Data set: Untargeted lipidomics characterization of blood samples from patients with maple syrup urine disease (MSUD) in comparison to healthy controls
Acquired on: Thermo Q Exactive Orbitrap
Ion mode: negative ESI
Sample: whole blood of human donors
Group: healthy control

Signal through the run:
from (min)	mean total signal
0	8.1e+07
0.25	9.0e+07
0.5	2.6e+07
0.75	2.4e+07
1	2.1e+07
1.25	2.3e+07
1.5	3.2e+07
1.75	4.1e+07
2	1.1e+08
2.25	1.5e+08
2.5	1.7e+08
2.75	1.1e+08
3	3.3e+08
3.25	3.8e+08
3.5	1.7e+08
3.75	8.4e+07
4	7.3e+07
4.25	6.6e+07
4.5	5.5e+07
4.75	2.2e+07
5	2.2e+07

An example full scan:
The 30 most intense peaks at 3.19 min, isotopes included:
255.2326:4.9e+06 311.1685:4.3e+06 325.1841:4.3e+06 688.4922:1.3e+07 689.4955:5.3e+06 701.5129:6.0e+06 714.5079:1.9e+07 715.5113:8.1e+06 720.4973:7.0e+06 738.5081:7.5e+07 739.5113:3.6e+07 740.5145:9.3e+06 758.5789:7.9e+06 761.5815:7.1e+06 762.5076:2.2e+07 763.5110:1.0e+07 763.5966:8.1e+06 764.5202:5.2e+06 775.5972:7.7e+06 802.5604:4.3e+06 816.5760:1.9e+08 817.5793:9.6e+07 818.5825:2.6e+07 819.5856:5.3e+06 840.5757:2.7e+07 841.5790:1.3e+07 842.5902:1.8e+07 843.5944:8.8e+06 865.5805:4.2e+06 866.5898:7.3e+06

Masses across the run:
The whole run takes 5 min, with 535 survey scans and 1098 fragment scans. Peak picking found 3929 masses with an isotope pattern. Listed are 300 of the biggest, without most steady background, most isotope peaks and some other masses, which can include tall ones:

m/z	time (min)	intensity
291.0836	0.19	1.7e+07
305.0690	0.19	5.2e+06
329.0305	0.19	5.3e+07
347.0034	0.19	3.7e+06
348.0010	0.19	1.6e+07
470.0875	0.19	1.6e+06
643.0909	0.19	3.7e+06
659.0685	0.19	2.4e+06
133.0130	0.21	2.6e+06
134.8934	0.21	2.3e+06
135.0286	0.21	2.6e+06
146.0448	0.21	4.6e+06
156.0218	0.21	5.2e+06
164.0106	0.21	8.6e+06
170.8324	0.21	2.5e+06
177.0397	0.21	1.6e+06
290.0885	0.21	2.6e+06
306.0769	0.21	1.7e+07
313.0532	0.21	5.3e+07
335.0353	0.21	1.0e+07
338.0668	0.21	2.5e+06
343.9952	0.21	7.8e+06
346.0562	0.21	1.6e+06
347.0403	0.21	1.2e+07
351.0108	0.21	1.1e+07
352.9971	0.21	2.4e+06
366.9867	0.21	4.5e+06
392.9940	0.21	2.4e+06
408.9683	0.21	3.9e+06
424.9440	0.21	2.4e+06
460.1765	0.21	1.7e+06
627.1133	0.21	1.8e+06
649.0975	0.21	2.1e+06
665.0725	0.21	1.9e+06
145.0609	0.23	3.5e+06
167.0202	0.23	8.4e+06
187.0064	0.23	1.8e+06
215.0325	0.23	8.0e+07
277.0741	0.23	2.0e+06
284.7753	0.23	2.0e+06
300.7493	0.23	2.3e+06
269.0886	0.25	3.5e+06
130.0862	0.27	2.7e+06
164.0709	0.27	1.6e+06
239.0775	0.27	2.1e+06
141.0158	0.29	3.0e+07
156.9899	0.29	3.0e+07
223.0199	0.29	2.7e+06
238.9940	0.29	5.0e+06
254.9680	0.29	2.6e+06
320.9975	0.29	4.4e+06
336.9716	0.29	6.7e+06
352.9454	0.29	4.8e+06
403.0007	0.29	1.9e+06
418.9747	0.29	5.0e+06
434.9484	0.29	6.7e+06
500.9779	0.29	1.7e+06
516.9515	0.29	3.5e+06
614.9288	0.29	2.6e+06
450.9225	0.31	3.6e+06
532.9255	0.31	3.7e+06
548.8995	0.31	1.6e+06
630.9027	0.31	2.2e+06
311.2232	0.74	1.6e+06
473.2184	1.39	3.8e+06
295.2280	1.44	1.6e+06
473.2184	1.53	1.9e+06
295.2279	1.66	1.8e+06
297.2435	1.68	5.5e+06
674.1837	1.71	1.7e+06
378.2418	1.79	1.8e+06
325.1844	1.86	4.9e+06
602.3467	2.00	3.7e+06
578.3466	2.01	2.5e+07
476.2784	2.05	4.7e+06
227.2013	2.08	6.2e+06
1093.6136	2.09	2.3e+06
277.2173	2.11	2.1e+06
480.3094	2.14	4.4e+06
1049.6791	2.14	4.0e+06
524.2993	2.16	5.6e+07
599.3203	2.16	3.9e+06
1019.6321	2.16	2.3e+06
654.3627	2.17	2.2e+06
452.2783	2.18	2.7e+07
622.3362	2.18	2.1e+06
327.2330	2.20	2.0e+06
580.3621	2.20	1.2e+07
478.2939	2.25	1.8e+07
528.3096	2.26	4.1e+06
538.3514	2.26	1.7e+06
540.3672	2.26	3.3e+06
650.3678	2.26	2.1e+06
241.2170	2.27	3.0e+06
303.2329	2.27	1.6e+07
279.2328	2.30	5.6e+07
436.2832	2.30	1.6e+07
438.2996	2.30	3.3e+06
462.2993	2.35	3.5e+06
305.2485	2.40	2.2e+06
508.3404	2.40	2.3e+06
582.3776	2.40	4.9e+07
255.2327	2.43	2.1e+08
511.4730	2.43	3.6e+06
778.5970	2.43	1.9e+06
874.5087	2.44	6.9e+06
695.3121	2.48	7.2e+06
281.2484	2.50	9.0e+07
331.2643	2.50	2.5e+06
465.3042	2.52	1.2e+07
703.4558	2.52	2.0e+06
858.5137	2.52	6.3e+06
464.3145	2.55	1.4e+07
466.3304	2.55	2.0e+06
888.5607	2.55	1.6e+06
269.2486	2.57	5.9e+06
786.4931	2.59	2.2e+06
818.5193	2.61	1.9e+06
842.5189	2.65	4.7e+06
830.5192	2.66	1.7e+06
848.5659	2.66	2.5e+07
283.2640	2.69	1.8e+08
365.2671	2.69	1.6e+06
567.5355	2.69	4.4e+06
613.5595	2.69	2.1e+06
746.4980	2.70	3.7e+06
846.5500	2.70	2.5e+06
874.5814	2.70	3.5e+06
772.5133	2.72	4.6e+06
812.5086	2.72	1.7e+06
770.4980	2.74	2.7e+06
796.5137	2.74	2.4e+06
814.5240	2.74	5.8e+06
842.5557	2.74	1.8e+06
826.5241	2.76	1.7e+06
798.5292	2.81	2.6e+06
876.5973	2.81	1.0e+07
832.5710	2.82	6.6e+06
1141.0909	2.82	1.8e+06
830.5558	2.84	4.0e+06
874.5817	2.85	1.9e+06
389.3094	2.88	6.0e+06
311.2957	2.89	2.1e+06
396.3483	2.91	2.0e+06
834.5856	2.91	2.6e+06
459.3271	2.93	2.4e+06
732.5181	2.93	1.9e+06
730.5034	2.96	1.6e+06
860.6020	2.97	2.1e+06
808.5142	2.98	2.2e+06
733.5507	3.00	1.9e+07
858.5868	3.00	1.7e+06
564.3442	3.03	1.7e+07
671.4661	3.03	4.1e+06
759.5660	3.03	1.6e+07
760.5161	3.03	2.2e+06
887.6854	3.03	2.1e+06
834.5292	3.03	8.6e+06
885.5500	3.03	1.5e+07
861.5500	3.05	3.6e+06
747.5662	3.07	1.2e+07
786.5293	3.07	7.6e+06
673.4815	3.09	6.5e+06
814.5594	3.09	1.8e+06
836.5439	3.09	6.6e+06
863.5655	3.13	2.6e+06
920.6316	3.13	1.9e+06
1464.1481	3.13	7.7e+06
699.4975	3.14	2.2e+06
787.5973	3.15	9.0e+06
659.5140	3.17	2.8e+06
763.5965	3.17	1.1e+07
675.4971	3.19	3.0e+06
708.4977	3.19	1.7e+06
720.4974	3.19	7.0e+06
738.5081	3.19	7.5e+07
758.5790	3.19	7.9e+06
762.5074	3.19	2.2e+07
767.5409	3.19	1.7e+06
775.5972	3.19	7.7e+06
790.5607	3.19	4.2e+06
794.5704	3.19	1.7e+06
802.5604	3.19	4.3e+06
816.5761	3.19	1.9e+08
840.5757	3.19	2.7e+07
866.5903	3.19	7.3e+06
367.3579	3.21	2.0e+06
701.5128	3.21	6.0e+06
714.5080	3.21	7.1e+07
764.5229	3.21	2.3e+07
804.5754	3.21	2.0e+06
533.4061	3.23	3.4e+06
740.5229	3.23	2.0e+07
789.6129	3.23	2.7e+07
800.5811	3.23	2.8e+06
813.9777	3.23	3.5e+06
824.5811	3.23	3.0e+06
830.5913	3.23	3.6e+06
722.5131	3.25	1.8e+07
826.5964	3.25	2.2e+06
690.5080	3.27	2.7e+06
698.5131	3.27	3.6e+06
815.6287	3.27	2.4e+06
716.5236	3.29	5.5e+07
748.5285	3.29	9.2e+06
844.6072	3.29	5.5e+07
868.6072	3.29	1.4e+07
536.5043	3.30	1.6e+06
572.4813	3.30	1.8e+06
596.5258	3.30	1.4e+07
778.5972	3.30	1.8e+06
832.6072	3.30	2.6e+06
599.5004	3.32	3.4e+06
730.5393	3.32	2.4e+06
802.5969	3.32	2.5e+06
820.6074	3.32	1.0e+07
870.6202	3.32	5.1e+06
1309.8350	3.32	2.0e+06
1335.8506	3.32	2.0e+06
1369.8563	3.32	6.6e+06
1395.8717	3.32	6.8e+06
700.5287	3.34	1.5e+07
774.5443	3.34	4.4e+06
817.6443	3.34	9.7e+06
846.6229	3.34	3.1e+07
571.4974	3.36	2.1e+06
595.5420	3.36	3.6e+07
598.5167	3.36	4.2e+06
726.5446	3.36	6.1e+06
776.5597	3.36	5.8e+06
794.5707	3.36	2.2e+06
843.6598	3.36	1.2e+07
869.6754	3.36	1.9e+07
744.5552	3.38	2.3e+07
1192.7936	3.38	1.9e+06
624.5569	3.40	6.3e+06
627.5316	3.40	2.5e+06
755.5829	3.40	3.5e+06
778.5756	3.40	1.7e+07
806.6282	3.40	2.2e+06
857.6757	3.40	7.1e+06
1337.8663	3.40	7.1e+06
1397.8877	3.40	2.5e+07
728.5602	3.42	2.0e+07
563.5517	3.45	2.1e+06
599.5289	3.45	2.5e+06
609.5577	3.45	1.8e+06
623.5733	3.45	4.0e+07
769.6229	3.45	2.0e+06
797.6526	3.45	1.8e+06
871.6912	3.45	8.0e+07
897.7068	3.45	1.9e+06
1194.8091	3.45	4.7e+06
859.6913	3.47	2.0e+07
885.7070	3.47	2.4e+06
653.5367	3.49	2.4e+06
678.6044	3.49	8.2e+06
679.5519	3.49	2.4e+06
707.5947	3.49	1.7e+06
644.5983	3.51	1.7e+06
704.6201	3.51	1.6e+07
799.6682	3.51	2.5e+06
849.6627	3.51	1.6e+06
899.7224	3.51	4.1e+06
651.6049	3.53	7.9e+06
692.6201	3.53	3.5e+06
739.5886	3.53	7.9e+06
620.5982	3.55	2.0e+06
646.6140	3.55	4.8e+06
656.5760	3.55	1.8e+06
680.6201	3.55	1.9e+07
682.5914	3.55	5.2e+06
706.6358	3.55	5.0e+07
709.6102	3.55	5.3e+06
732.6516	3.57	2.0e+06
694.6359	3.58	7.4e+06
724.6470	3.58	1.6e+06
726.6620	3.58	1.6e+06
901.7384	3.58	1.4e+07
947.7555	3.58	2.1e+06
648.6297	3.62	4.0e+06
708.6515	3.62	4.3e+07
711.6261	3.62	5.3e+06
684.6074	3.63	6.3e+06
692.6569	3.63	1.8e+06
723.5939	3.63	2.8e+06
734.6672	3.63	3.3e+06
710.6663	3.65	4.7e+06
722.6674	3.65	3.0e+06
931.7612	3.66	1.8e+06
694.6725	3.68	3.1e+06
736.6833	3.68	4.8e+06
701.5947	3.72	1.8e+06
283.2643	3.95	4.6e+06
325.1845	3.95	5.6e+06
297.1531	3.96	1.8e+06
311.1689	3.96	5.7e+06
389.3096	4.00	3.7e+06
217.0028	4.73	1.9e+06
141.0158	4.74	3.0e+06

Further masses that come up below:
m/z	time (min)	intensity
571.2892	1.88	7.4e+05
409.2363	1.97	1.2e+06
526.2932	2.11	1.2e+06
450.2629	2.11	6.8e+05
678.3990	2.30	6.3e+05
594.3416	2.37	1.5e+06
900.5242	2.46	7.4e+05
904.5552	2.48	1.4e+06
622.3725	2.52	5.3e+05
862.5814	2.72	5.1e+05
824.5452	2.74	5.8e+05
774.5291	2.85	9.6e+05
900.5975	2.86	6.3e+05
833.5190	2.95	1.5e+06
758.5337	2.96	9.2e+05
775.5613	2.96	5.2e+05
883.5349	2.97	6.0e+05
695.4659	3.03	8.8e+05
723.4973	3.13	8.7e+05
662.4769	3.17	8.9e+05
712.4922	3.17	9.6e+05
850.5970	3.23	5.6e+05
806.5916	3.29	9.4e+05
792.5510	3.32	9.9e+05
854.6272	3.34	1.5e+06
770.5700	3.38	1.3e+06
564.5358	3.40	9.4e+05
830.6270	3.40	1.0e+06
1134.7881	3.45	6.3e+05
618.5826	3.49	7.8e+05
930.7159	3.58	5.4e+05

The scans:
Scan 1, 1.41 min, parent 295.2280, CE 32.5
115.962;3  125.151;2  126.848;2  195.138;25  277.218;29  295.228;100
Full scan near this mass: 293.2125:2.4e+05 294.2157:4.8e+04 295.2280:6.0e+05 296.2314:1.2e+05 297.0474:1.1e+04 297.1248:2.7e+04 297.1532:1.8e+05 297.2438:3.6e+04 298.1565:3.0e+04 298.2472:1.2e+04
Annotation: Probably FA 18:2;O, C18H32O3, as [M-H]-.
Annotated peaks: 295.228: precursor; 277.218: C18H29O2- loss of H2O; 195.138: C12H19O2-

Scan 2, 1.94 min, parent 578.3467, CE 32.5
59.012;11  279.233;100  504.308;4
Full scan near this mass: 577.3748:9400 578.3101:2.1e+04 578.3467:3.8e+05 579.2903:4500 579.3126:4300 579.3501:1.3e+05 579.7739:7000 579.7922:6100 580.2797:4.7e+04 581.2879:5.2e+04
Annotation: Probably LPC 18:2, C26H50NO7P, as [M+CH3COO]-.
Annotated peaks: 504.308: C25H47NO7P- loss of C3H6O2; 279.233: C18H31O2-

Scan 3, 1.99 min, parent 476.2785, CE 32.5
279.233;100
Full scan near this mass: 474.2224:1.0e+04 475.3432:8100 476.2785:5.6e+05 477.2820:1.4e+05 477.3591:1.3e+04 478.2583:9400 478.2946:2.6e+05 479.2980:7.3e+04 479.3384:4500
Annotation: Lipid: LPE 18:2 (C23H44NO7P, [M-H]-).
Annotated peaks: 279.233: C18H31O2-

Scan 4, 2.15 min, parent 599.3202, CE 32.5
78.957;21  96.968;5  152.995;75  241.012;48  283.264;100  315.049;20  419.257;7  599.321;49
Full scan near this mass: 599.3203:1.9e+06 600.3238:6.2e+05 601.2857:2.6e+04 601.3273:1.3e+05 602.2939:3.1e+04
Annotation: [M-H]- of LPI 18:0, C27H53O12P (rule-based lipid annotation).
Annotated peaks: 599.321: precursor; 419.257: C21H40O6P-; 315.049: C9H16O10P-; 283.264: C18H35O2-; 241.012: C6H10O8P-; 152.995: C3H6O5P-

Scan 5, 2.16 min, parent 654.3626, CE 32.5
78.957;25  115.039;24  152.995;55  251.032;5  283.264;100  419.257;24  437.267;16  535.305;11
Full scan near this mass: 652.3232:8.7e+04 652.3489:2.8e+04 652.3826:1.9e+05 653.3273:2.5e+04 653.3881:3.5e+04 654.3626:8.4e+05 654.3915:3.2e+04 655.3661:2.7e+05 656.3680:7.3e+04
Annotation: Tentatively the lipid PS 23:0 (C29H56NO10P, [M+HCOO]-).
Annotated peaks: 535.305: C26H48O9P-; 437.267: C21H42O7P-; 419.257: C21H40O6P-; 283.264: C18H35O2-; 251.032: C8H12O7P-; 152.995: C3H6O5P-

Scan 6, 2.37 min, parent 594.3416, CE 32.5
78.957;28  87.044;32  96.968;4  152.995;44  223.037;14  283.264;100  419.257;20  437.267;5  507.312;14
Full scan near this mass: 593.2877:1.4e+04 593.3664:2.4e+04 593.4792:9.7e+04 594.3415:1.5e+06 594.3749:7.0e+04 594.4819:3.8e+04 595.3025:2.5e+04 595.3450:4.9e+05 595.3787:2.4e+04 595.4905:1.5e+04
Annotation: Tentatively the lipid PS 22:0 (C28H54NO10P, [M-H]-).
Annotated peaks: 437.267: C21H42O7P-; 419.257: C21H40O6P-; 283.264: C18H35O2-; 223.037: C7H12O6P-

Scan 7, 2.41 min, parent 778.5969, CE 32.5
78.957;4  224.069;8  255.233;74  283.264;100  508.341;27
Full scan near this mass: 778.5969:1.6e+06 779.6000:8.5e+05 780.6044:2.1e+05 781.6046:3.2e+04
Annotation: Tentatively the lipid PC O-33:0 (C41H84NO7P, [M+HCOO]-).
Annotated peaks: 508.341: C25H51NO7P-; 283.264: C18H35O2-; 255.233: C16H31O2-; 224.069: C7H15NO5P-

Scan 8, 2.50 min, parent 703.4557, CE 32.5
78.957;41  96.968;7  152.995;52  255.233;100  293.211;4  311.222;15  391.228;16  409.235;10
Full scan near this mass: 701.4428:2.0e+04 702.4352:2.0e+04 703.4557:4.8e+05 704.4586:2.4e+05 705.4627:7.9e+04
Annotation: Tentatively the lipid PA 34:2;O2 (C37H69O10P, [M-H]-).
Annotated peaks: 409.235: C19H38O7P-; 311.222: C18H31O4-; 255.233: C16H31O2-

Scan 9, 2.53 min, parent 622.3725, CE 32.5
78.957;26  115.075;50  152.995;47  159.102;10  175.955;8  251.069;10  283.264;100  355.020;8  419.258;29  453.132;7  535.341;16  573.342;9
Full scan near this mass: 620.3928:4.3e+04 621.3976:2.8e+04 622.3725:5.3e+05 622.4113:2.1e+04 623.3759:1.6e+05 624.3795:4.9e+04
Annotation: [M-H]- of PS 6:0_18:0, C30H58NO10P (rule-based lipid annotation).
Annotated peaks: 535.341: C27H52O8P- loss of C3H5NO2; 283.264: C18H35O2-; 251.069: C9H16O6P-; 159.102: C8H15O3-

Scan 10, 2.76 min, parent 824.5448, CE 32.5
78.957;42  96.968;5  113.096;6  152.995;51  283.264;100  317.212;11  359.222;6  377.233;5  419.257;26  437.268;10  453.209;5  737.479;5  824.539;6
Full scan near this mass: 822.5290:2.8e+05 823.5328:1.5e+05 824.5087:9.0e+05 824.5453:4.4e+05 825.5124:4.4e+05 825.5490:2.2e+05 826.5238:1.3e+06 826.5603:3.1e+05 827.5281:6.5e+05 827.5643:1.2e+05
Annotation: [M-H]- of PS 39:4, C45H80NO10P.
Annotated peaks: 824.539: precursor; 437.268: C21H42O7P-; 419.257: C21H40O6P-; 377.233: C22H33O5-; 359.222: C22H31O4-; 317.212: C20H29O3-; 283.264: C18H35O2-

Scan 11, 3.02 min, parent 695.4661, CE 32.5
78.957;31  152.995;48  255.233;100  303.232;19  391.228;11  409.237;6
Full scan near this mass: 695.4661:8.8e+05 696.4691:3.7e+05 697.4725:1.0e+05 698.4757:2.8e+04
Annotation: Tentatively the lipid PA 34:1 (C37H71O8P, [M+Na-2H]-). Another ion of the same compound would help confirm this.
Annotated peaks: 303.232: C20H31O2-; 255.233: C16H31O2-

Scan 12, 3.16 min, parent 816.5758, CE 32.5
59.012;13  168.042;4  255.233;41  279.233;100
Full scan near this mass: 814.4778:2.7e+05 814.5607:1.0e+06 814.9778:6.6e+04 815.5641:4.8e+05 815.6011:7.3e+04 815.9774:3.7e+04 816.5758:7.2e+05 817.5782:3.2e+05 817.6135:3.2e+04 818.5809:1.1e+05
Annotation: phosphatidylcholine; PC 16:0_18:2; C42H80NO8P; [M+CH3COO]-.
Annotated peaks: 279.233: C18H31O2-; 255.233: C16H31O2-; 168.042: C4H11NO4P-

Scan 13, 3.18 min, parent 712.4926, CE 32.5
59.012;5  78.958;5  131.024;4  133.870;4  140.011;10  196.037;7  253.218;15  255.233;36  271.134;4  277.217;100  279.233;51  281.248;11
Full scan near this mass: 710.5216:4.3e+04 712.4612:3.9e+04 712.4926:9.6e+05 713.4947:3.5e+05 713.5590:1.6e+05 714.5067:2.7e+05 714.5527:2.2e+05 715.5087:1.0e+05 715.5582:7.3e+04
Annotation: PE 34:3, C39H72NO8P, [M-H]-; phosphatidylethanolamine by its class-specific fragments.
Annotated peaks: 281.248: C18H33O2-; 279.233: C18H31O2-; 277.217: C18H29O2-; 271.134: C17H19O3-; 255.233: C16H31O2-; 253.218: C16H29O2-

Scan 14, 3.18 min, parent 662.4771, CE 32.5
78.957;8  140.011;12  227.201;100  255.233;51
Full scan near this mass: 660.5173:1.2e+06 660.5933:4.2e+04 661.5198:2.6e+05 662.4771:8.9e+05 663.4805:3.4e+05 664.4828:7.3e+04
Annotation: [M-H]- of PE 14:0_16:0, C35H70NO8P (rule-based lipid annotation).
Annotated peaks: 255.233: C16H31O2-; 227.201: C14H27O2-; 140.011: C2H7NO4P-

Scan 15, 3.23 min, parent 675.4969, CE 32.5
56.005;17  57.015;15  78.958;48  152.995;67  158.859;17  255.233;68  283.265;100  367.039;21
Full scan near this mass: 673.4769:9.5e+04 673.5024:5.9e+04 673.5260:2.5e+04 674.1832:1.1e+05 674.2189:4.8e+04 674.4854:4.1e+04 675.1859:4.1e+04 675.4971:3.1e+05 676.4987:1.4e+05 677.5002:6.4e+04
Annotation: PA 16:0_18:0, C37H73O8P, [M-H]-; phosphatidic acid by its class-specific fragments.
Annotated peaks: 283.265: C18H35O2-; 255.233: C16H31O2-; 152.995: C3H6O5P-

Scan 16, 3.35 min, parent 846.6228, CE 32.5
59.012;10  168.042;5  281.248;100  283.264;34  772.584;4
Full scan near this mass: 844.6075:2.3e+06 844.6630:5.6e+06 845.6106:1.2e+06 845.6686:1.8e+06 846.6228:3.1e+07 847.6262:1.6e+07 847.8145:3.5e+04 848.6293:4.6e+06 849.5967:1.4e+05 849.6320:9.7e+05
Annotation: [M+CH3COO]- of PC 18:0_18:1, C44H86NO8P (rule-based lipid annotation).
Annotated peaks: 772.584: C43H83NO8P- loss of C3H6O2; 283.264: C18H35O2-; 281.248: C18H33O2-; 168.042: C4H11NO4P-

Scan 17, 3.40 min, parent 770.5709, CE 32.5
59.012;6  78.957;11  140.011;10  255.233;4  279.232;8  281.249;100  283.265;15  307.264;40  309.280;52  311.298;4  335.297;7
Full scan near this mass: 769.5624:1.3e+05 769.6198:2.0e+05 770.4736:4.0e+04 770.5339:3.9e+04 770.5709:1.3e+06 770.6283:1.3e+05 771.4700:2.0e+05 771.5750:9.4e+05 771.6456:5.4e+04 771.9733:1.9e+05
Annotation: Level 3: PE 18:1_20:1 | C43H82NO8P | [M-H]-.
Annotated peaks: 309.280: C20H37O2-; 307.264: C20H35O2-; 283.265: C18H35O2-; 281.249: C18H33O2-; 279.232: C18H31O2-; 255.233: C16H31O2-

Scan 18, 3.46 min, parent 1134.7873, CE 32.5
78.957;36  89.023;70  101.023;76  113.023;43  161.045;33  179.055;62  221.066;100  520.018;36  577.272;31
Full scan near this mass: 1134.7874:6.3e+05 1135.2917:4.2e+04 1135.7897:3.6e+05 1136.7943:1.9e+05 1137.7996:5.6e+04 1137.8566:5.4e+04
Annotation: Tentatively iGb3Cer d18:1/24:0, CCCCCCCCCCCCCC=CC(O)C(COC1OC(CO)C(OC2OC(CO)C(O)C(OC3OC(CO)C(O)C(O)C3O)C2O)C(O)C1O)NC(=O)CCCCCCCCCCCCCCCCCCCCCCC or a related isomer (C60H113NO18, [M-H]-).

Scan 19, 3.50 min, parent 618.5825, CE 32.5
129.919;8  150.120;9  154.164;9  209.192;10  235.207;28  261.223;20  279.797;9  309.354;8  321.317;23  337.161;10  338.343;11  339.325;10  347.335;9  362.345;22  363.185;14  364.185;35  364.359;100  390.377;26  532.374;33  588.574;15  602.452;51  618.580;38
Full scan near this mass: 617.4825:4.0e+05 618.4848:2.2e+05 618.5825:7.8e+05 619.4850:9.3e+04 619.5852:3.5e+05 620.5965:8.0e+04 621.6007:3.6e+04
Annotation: Tentatively the lipid Cer 40:2;O2 (C40H77NO3, [M-H]-).

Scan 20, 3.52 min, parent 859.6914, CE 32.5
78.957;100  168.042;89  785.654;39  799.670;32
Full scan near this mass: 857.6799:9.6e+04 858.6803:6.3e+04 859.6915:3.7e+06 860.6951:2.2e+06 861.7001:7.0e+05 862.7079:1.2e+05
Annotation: SM 42:1;O2, C47H95N2O6P, [M+HCOO]-; sphingomyelin by its class-specific fragments.
Annotated peaks: 799.670: C46H92N2O6P- loss of C2H4O2; 785.654: C45H90N2O6P- loss of C3H6O2; 168.042: C4H11NO4P-

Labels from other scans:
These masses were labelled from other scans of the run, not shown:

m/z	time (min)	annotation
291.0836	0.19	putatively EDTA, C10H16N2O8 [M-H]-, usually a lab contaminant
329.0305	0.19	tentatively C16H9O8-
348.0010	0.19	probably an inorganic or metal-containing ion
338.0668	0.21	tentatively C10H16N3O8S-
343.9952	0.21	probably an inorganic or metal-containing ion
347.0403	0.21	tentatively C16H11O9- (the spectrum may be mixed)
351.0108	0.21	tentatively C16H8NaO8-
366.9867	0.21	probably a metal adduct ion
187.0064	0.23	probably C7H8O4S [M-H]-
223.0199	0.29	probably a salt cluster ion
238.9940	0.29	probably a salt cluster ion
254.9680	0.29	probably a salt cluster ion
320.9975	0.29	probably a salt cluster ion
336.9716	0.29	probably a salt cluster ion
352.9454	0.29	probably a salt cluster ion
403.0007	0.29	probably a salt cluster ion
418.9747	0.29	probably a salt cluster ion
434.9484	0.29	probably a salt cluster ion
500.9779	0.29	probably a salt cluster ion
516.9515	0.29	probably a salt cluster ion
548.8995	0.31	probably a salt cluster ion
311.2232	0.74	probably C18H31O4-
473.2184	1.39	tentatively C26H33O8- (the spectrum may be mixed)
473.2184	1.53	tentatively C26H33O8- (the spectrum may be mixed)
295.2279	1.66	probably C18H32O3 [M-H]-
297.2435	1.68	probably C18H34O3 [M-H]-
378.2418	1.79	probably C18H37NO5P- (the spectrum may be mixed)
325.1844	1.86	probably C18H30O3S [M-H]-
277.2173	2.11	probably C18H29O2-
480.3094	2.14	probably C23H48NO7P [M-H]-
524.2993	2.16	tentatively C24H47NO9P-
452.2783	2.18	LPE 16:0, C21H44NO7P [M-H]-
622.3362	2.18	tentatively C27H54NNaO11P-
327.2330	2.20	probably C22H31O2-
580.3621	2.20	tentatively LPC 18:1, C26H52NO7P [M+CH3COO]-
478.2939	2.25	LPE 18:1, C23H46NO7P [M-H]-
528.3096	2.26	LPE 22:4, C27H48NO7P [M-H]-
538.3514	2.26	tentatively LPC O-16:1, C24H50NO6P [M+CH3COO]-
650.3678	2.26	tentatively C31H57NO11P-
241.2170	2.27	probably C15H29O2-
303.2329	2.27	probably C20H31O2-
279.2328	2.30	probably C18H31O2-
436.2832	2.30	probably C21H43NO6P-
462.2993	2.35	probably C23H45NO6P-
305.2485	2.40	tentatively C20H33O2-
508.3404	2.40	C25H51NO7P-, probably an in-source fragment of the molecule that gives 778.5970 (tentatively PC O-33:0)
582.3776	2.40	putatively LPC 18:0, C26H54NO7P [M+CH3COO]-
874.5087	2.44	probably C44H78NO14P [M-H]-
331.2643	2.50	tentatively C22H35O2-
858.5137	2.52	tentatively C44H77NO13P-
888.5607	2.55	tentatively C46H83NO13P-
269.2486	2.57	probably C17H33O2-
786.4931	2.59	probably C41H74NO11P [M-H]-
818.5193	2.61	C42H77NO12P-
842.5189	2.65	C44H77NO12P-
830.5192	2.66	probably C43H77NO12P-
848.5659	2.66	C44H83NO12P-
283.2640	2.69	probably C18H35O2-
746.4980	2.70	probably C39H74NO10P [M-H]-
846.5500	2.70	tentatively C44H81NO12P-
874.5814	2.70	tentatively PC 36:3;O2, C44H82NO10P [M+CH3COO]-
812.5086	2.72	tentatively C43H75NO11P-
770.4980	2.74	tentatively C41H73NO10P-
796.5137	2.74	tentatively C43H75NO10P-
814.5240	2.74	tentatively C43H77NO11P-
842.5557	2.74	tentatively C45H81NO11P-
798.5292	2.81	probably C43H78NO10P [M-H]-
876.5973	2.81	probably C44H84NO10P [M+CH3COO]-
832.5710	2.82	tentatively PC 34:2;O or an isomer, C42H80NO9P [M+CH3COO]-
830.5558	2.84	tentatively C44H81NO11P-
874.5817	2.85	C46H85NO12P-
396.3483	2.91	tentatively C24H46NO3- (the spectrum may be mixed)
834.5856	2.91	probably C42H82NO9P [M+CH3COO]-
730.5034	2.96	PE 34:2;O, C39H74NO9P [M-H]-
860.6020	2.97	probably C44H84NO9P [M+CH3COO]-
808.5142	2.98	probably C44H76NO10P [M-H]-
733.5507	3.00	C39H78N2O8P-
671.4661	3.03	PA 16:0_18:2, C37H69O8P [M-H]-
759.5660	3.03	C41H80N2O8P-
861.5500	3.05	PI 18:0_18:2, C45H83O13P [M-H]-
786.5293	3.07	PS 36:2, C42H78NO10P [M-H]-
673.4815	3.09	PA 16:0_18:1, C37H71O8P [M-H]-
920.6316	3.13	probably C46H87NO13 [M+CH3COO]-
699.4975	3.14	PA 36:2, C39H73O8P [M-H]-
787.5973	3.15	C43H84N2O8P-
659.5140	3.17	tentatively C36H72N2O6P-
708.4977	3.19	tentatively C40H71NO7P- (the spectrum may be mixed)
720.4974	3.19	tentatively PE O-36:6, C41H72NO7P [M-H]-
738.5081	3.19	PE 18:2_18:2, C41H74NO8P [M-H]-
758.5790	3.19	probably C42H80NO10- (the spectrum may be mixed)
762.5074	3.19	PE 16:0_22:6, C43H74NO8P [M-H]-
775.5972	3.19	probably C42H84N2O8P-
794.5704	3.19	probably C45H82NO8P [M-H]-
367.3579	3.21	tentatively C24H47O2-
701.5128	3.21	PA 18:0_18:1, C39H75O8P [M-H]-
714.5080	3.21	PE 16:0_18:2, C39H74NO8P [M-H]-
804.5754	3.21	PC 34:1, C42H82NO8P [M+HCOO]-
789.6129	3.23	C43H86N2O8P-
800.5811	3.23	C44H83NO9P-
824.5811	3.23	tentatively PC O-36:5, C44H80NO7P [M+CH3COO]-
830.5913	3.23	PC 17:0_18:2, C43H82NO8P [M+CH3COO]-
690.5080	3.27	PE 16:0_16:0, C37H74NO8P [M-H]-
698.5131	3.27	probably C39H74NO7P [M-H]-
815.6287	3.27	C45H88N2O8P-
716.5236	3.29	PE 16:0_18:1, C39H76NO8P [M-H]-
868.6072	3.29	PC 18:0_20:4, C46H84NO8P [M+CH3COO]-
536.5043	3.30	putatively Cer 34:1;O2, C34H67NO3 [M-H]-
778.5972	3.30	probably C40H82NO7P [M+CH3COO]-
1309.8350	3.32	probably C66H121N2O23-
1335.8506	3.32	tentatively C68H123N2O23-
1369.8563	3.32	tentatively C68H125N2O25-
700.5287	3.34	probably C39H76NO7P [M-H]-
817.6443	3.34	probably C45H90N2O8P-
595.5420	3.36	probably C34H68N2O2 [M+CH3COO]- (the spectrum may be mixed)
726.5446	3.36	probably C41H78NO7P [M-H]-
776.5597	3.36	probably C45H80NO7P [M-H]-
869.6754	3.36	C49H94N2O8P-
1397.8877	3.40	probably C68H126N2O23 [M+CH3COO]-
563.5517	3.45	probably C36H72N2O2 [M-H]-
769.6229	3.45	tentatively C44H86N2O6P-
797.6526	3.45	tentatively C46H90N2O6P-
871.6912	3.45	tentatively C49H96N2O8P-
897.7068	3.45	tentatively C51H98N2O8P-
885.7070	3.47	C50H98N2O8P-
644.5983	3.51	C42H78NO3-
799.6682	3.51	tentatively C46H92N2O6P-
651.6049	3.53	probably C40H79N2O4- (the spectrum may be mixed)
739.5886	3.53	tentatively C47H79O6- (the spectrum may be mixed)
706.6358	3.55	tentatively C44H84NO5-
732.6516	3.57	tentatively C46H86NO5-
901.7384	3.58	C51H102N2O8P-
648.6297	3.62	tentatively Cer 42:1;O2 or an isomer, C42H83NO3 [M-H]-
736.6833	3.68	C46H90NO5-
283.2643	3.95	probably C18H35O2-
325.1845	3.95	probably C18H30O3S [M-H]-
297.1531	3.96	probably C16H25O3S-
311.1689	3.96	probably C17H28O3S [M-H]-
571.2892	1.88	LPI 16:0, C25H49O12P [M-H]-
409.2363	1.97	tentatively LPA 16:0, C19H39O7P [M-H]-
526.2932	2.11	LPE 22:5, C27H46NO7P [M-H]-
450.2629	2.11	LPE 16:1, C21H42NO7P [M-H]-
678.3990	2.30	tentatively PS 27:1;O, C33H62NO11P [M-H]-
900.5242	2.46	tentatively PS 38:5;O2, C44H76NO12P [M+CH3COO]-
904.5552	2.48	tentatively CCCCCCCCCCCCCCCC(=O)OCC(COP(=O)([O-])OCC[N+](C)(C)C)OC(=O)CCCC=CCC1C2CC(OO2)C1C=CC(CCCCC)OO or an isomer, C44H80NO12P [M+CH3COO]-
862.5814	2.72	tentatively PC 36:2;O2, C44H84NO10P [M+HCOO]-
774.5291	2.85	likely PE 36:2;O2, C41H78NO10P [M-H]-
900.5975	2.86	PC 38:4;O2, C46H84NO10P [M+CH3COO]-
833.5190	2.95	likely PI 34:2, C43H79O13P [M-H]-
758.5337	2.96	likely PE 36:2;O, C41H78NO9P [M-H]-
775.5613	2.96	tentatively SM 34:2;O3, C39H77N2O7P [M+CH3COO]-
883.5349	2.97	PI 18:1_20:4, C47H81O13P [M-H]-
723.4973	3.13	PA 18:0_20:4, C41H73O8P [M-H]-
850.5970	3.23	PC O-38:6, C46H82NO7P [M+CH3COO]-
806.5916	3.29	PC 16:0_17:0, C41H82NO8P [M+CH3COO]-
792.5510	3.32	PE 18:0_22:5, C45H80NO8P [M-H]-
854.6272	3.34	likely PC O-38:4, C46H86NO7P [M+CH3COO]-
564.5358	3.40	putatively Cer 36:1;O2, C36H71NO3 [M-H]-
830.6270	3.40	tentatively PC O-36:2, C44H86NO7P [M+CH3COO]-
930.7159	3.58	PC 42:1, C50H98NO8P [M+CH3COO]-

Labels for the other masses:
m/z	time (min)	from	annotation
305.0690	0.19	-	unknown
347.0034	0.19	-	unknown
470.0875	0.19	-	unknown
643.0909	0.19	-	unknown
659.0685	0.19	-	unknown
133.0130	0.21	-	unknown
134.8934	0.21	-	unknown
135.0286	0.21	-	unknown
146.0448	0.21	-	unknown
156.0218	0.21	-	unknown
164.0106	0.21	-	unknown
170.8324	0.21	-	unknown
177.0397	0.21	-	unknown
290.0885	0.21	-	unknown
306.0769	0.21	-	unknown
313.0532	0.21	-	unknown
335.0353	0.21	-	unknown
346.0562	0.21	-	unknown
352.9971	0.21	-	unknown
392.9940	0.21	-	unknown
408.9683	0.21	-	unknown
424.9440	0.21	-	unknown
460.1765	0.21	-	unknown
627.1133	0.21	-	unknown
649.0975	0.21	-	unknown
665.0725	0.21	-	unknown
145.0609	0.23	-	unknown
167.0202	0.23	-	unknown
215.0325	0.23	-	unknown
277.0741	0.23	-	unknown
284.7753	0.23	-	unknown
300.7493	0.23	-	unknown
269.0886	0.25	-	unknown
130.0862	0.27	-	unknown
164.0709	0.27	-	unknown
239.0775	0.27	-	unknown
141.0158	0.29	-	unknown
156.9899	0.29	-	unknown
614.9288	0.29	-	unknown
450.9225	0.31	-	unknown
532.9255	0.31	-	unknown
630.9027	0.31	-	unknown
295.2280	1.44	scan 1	likely FA 18:2;O, C18H32O3 [M-H]-
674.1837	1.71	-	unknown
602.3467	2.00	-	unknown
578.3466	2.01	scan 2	likely LPC 18:2, C26H50NO7P [M+CH3COO]-
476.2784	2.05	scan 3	LPE 18:2, C23H44NO7P [M-H]-
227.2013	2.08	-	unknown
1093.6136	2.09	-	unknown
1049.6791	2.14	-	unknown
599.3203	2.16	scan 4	LPI 18:0, C27H53O12P [M-H]-
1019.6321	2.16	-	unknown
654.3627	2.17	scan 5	tentatively PS 23:0, C29H56NO10P [M+HCOO]-
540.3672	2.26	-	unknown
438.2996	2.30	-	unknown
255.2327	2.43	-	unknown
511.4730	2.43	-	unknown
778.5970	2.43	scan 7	tentatively PC O-33:0, C41H84NO7P [M+HCOO]-
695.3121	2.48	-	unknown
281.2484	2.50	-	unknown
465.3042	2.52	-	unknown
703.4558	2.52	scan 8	tentatively PA 34:2;O2, C37H69O10P [M-H]-
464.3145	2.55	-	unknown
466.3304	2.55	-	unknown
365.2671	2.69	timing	probably [M-H+CH3COONa]- of the molecule that gives 283.2640 (C18H36O2)
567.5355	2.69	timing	probably [2M-H]- of the molecule that gives 283.2640 (C18H36O2)
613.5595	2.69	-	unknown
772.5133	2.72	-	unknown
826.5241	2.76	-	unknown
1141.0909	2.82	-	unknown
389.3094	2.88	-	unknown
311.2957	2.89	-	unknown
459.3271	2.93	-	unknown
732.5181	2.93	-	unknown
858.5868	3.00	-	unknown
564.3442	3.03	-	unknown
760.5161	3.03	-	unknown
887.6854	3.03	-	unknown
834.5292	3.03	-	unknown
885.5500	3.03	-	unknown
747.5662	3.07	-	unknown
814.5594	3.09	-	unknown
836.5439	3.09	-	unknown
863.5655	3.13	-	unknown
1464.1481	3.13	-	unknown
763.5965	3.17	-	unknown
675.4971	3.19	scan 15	PA 16:0_18:0, C37H73O8P [M-H]-
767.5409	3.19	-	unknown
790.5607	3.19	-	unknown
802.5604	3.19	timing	probably [M+HCOO]- of the molecule that gives 816.5761 (PC 16:0_18:2)
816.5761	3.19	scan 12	PC 16:0_18:2, C42H80NO8P [M+CH3COO]-
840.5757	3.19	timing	probably [M-H+CH3COONa]- of the molecule that gives 804.5754 (PC 34:1)
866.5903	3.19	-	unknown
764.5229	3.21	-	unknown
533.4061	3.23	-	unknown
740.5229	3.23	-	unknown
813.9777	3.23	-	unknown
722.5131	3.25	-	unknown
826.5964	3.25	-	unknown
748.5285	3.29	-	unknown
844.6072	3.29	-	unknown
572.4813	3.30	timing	probably [M+Cl]- of the molecule that gives 536.5043 (putatively Cer 34:1;O2)
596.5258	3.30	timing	probably [M+CH3COO]- of the molecule that gives 536.5043 (putatively Cer 34:1;O2)
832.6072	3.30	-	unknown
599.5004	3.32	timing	probably [M+NO3]- of the molecule that gives 536.5043 (putatively Cer 34:1;O2)
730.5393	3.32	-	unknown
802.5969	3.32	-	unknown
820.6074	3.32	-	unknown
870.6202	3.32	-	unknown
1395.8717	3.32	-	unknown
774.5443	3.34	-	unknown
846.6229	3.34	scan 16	PC 18:0_18:1, C44H86NO8P [M+CH3COO]-
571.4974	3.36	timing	probably [M+Cl]- of the molecule that gives 595.5420 (C34H68N2O2)
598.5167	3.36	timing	probably [M+NO3]- of the molecule that gives 595.5420 (C34H68N2O2)
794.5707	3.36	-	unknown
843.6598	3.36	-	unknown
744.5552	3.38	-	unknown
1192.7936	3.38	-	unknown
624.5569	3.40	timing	probably [M+CH3COO]- of the molecule that gives 564.5358 (putatively Cer 36:1;O2)
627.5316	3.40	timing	probably [M+NO3]- of the molecule that gives 564.5358 (putatively Cer 36:1;O2)
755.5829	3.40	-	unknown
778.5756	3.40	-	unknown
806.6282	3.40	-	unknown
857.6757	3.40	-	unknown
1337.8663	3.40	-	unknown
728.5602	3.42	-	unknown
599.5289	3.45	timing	probably [M+Cl]- of the molecule that gives 563.5517 (C36H72N2O2)
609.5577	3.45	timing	probably [M+HCOO]- of the molecule that gives 563.5517 (C36H72N2O2)
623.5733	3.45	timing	probably [M+CH3COO]- of the molecule that gives 563.5517 (C36H72N2O2)
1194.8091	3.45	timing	probably [M+CH3COO]- of the molecule that gives 1134.7881 (tentatively iGb3Cer d18:1/24:0 or an isomer)
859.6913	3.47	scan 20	SM 42:1;O2, C47H95N2O6P [M+HCOO]-
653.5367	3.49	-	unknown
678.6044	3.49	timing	probably [M+CH3COO]- of the molecule that gives 618.5826 (tentatively Cer 40:2;O2)
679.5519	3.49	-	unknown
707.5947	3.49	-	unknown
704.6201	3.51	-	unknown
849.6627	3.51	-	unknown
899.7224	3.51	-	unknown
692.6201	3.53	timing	probably [M+HCOO]- of the molecule that gives 706.6358 (tentatively C42H81NO3)
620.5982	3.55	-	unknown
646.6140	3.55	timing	probably [M-H]- of the molecule that gives 706.6358 (tentatively C42H81NO3)
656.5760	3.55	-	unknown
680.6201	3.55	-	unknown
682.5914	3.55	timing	probably [M+Cl]- of the molecule that gives 706.6358 (tentatively C42H81NO3)
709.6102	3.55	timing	probably [M+NO3]- of the molecule that gives 706.6358 (tentatively C42H81NO3)
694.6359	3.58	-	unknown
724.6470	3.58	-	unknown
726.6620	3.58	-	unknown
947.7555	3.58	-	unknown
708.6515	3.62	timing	probably [M+CH3COO]- of the molecule that gives 648.6297 (tentatively Cer 42:1;O2 or an isomer)
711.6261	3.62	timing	probably [M+NO3]- of the molecule that gives 648.6297 (tentatively Cer 42:1;O2 or an isomer)
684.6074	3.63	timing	probably [M+Cl]- of the molecule that gives 648.6297 (tentatively Cer 42:1;O2 or an isomer)
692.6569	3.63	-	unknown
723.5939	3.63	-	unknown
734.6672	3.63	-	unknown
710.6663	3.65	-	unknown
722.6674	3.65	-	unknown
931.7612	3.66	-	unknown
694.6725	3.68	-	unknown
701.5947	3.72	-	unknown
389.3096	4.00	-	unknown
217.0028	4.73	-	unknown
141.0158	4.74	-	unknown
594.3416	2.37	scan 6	tentatively PS 22:0, C28H54NO10P [M-H]-
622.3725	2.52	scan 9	PS 6:0_18:0, C30H58NO10P [M-H]-
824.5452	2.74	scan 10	PS 39:4, C45H80NO10P [M-H]-
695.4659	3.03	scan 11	tentatively PA 34:1, C37H71O8P [M+Na-2H]-
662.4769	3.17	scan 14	PE 14:0_16:0, C35H70NO8P [M-H]-
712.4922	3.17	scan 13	PE 34:3, C39H72NO8P [M-H]-
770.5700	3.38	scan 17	PE 18:1_20:1, C43H82NO8P [M-H]-
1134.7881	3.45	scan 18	tentatively iGb3Cer d18:1/24:0 or an isomer, C60H113NO18 [M-H]-
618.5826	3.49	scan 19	tentatively Cer 40:2;O2, C40H77NO3 [M-H]-

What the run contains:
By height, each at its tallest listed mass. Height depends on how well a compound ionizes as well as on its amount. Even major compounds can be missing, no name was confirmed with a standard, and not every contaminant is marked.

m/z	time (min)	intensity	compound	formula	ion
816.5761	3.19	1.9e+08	PC 16:0_18:2	C42H80NO8P	[M+CH3COO]-
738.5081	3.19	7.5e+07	PE 18:2_18:2	C41H74NO8P	[M-H]-
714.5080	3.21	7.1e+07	PE 16:0_18:2	C39H74NO8P	[M-H]-
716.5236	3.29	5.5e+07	PE 16:0_18:1	C39H76NO8P	[M-H]-
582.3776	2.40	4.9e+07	putatively LPC 18:0	C26H54NO7P	[M+CH3COO]-
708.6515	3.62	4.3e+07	tentatively Cer 42:1;O2 or an isomer	C42H83NO3	probably [M+CH3COO]-
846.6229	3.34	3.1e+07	PC 18:0_18:1	C44H86NO8P	[M+CH3COO]-
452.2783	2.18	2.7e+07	LPE 16:0	C21H44NO7P	[M-H]-
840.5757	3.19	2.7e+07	PC 34:1	C42H82NO8P	probably [M-H+CH3COONa]-
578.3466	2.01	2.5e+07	likely LPC 18:2	C26H50NO7P	[M+CH3COO]-
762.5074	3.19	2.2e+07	PE 16:0_22:6	C43H74NO8P	[M-H]-
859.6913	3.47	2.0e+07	SM 42:1;O2	C47H95N2O6P	[M+HCOO]-
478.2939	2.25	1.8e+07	LPE 18:1	C23H46NO7P	[M-H]-
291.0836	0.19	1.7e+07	putatively EDTA, usually a lab contaminant	C10H16N2O8	[M-H]-
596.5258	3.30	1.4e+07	putatively Cer 34:1;O2	C34H67NO3	probably [M+CH3COO]-
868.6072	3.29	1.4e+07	PC 18:0_20:4	C46H84NO8P	[M+CH3COO]-
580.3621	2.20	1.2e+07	tentatively LPC 18:1	C26H52NO7P	[M+CH3COO]-
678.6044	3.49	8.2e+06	tentatively Cer 40:2;O2	C40H77NO3	probably [M+CH3COO]-
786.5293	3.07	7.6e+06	PS 36:2	C42H78NO10P	[M-H]-
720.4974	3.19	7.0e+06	tentatively PE O-36:6	C41H72NO7P	[M-H]-
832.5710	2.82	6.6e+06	tentatively PC 34:2;O or an isomer	C42H80NO9P	[M+CH3COO]-
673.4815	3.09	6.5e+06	PA 16:0_18:1	C37H71O8P	[M-H]-
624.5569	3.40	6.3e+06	putatively Cer 36:1;O2	C36H71NO3	probably [M+CH3COO]-
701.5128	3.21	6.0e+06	PA 18:0_18:1	C39H75O8P	[M-H]-
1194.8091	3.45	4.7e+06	tentatively iGb3Cer d18:1/24:0 or an isomer	C60H113NO18	probably [M+CH3COO]-
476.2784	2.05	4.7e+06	LPE 18:2	C23H44NO7P	[M-H]-
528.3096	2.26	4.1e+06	LPE 22:4	C27H48NO7P	[M-H]-
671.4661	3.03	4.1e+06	PA 16:0_18:2	C37H69O8P	[M-H]-
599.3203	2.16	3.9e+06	LPI 18:0	C27H53O12P	[M-H]-
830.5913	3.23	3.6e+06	PC 17:0_18:2	C43H82NO8P	[M+CH3COO]-
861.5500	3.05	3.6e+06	PI 18:0_18:2	C45H83O13P	[M-H]-
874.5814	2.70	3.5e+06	tentatively PC 36:3;O2	C44H82NO10P	[M+CH3COO]-
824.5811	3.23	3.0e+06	tentatively PC O-36:5	C44H80NO7P	[M+CH3COO]-
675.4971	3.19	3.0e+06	PA 16:0_18:0	C37H73O8P	[M-H]-
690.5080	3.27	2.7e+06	PE 16:0_16:0	C37H74NO8P	[M-H]-
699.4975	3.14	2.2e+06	PA 36:2	C39H73O8P	[M-H]-
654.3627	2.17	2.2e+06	tentatively PS 23:0	C29H56NO10P	[M+HCOO]-
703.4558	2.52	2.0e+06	tentatively PA 34:2;O2	C37H69O10P	[M-H]-
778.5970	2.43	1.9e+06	tentatively PC O-33:0	C41H84NO7P	[M+HCOO]-
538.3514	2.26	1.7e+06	tentatively LPC O-16:1	C24H50NO6P	[M+CH3COO]-
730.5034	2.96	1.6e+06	PE 34:2;O	C39H74NO9P	[M-H]-
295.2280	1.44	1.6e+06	likely FA 18:2;O	C18H32O3	[M-H]-
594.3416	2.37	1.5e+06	tentatively PS 22:0	C28H54NO10P	[M-H]-
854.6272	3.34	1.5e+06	likely PC O-38:4	C46H86NO7P	[M+CH3COO]-
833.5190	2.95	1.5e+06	likely PI 34:2	C43H79O13P	[M-H]-
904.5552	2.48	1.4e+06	tentatively CCCCCCCCCCCCCCCC(=O)OCC(COP(=O)([O-])OCC[N+](C)(C)C)OC(=O)CCCC=CCC1C2CC(OO2)C1C=CC(CCCCC)OO or an isomer	C44H80NO12P	[M+CH3COO]-
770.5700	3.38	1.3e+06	PE 18:1_20:1	C43H82NO8P	[M-H]-
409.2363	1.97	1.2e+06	tentatively LPA 16:0	C19H39O7P	[M-H]-
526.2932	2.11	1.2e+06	LPE 22:5	C27H46NO7P	[M-H]-
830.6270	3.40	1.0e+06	tentatively PC O-36:2	C44H86NO7P	[M+CH3COO]-
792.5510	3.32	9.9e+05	PE 18:0_22:5	C45H80NO8P	[M-H]-
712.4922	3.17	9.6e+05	PE 34:3	C39H72NO8P	[M-H]-
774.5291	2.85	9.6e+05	likely PE 36:2;O2	C41H78NO10P	[M-H]-
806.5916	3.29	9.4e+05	PC 16:0_17:0	C41H82NO8P	[M+CH3COO]-
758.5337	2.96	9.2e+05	likely PE 36:2;O	C41H78NO9P	[M-H]-
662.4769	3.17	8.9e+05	PE 14:0_16:0	C35H70NO8P	[M-H]-
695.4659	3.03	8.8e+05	tentatively PA 34:1	C37H71O8P	[M+Na-2H]-
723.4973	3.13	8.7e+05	PA 18:0_20:4	C41H73O8P	[M-H]-
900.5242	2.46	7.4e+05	tentatively PS 38:5;O2	C44H76NO12P	[M+CH3COO]-
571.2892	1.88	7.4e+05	LPI 16:0	C25H49O12P	[M-H]-
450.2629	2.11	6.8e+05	LPE 16:1	C21H42NO7P	[M-H]-
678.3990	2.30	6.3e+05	tentatively PS 27:1;O	C33H62NO11P	[M-H]-
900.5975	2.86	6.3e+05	PC 38:4;O2	C46H84NO10P	[M+CH3COO]-
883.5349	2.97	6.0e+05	PI 18:1_20:4	C47H81O13P	[M-H]-
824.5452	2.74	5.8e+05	PS 39:4	C45H80NO10P	[M-H]-
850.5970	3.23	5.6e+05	PC O-38:6	C46H82NO7P	[M+CH3COO]-
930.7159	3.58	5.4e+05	PC 42:1	C50H98NO8P	[M+CH3COO]-
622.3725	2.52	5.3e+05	PS 6:0_18:0	C30H58NO10P	[M-H]-
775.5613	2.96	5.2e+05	tentatively SM 34:2;O3	C39H77N2O7P	[M+CH3COO]-
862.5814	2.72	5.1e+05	tentatively PC 36:2;O2	C44H84NO10P	[M+HCOO]-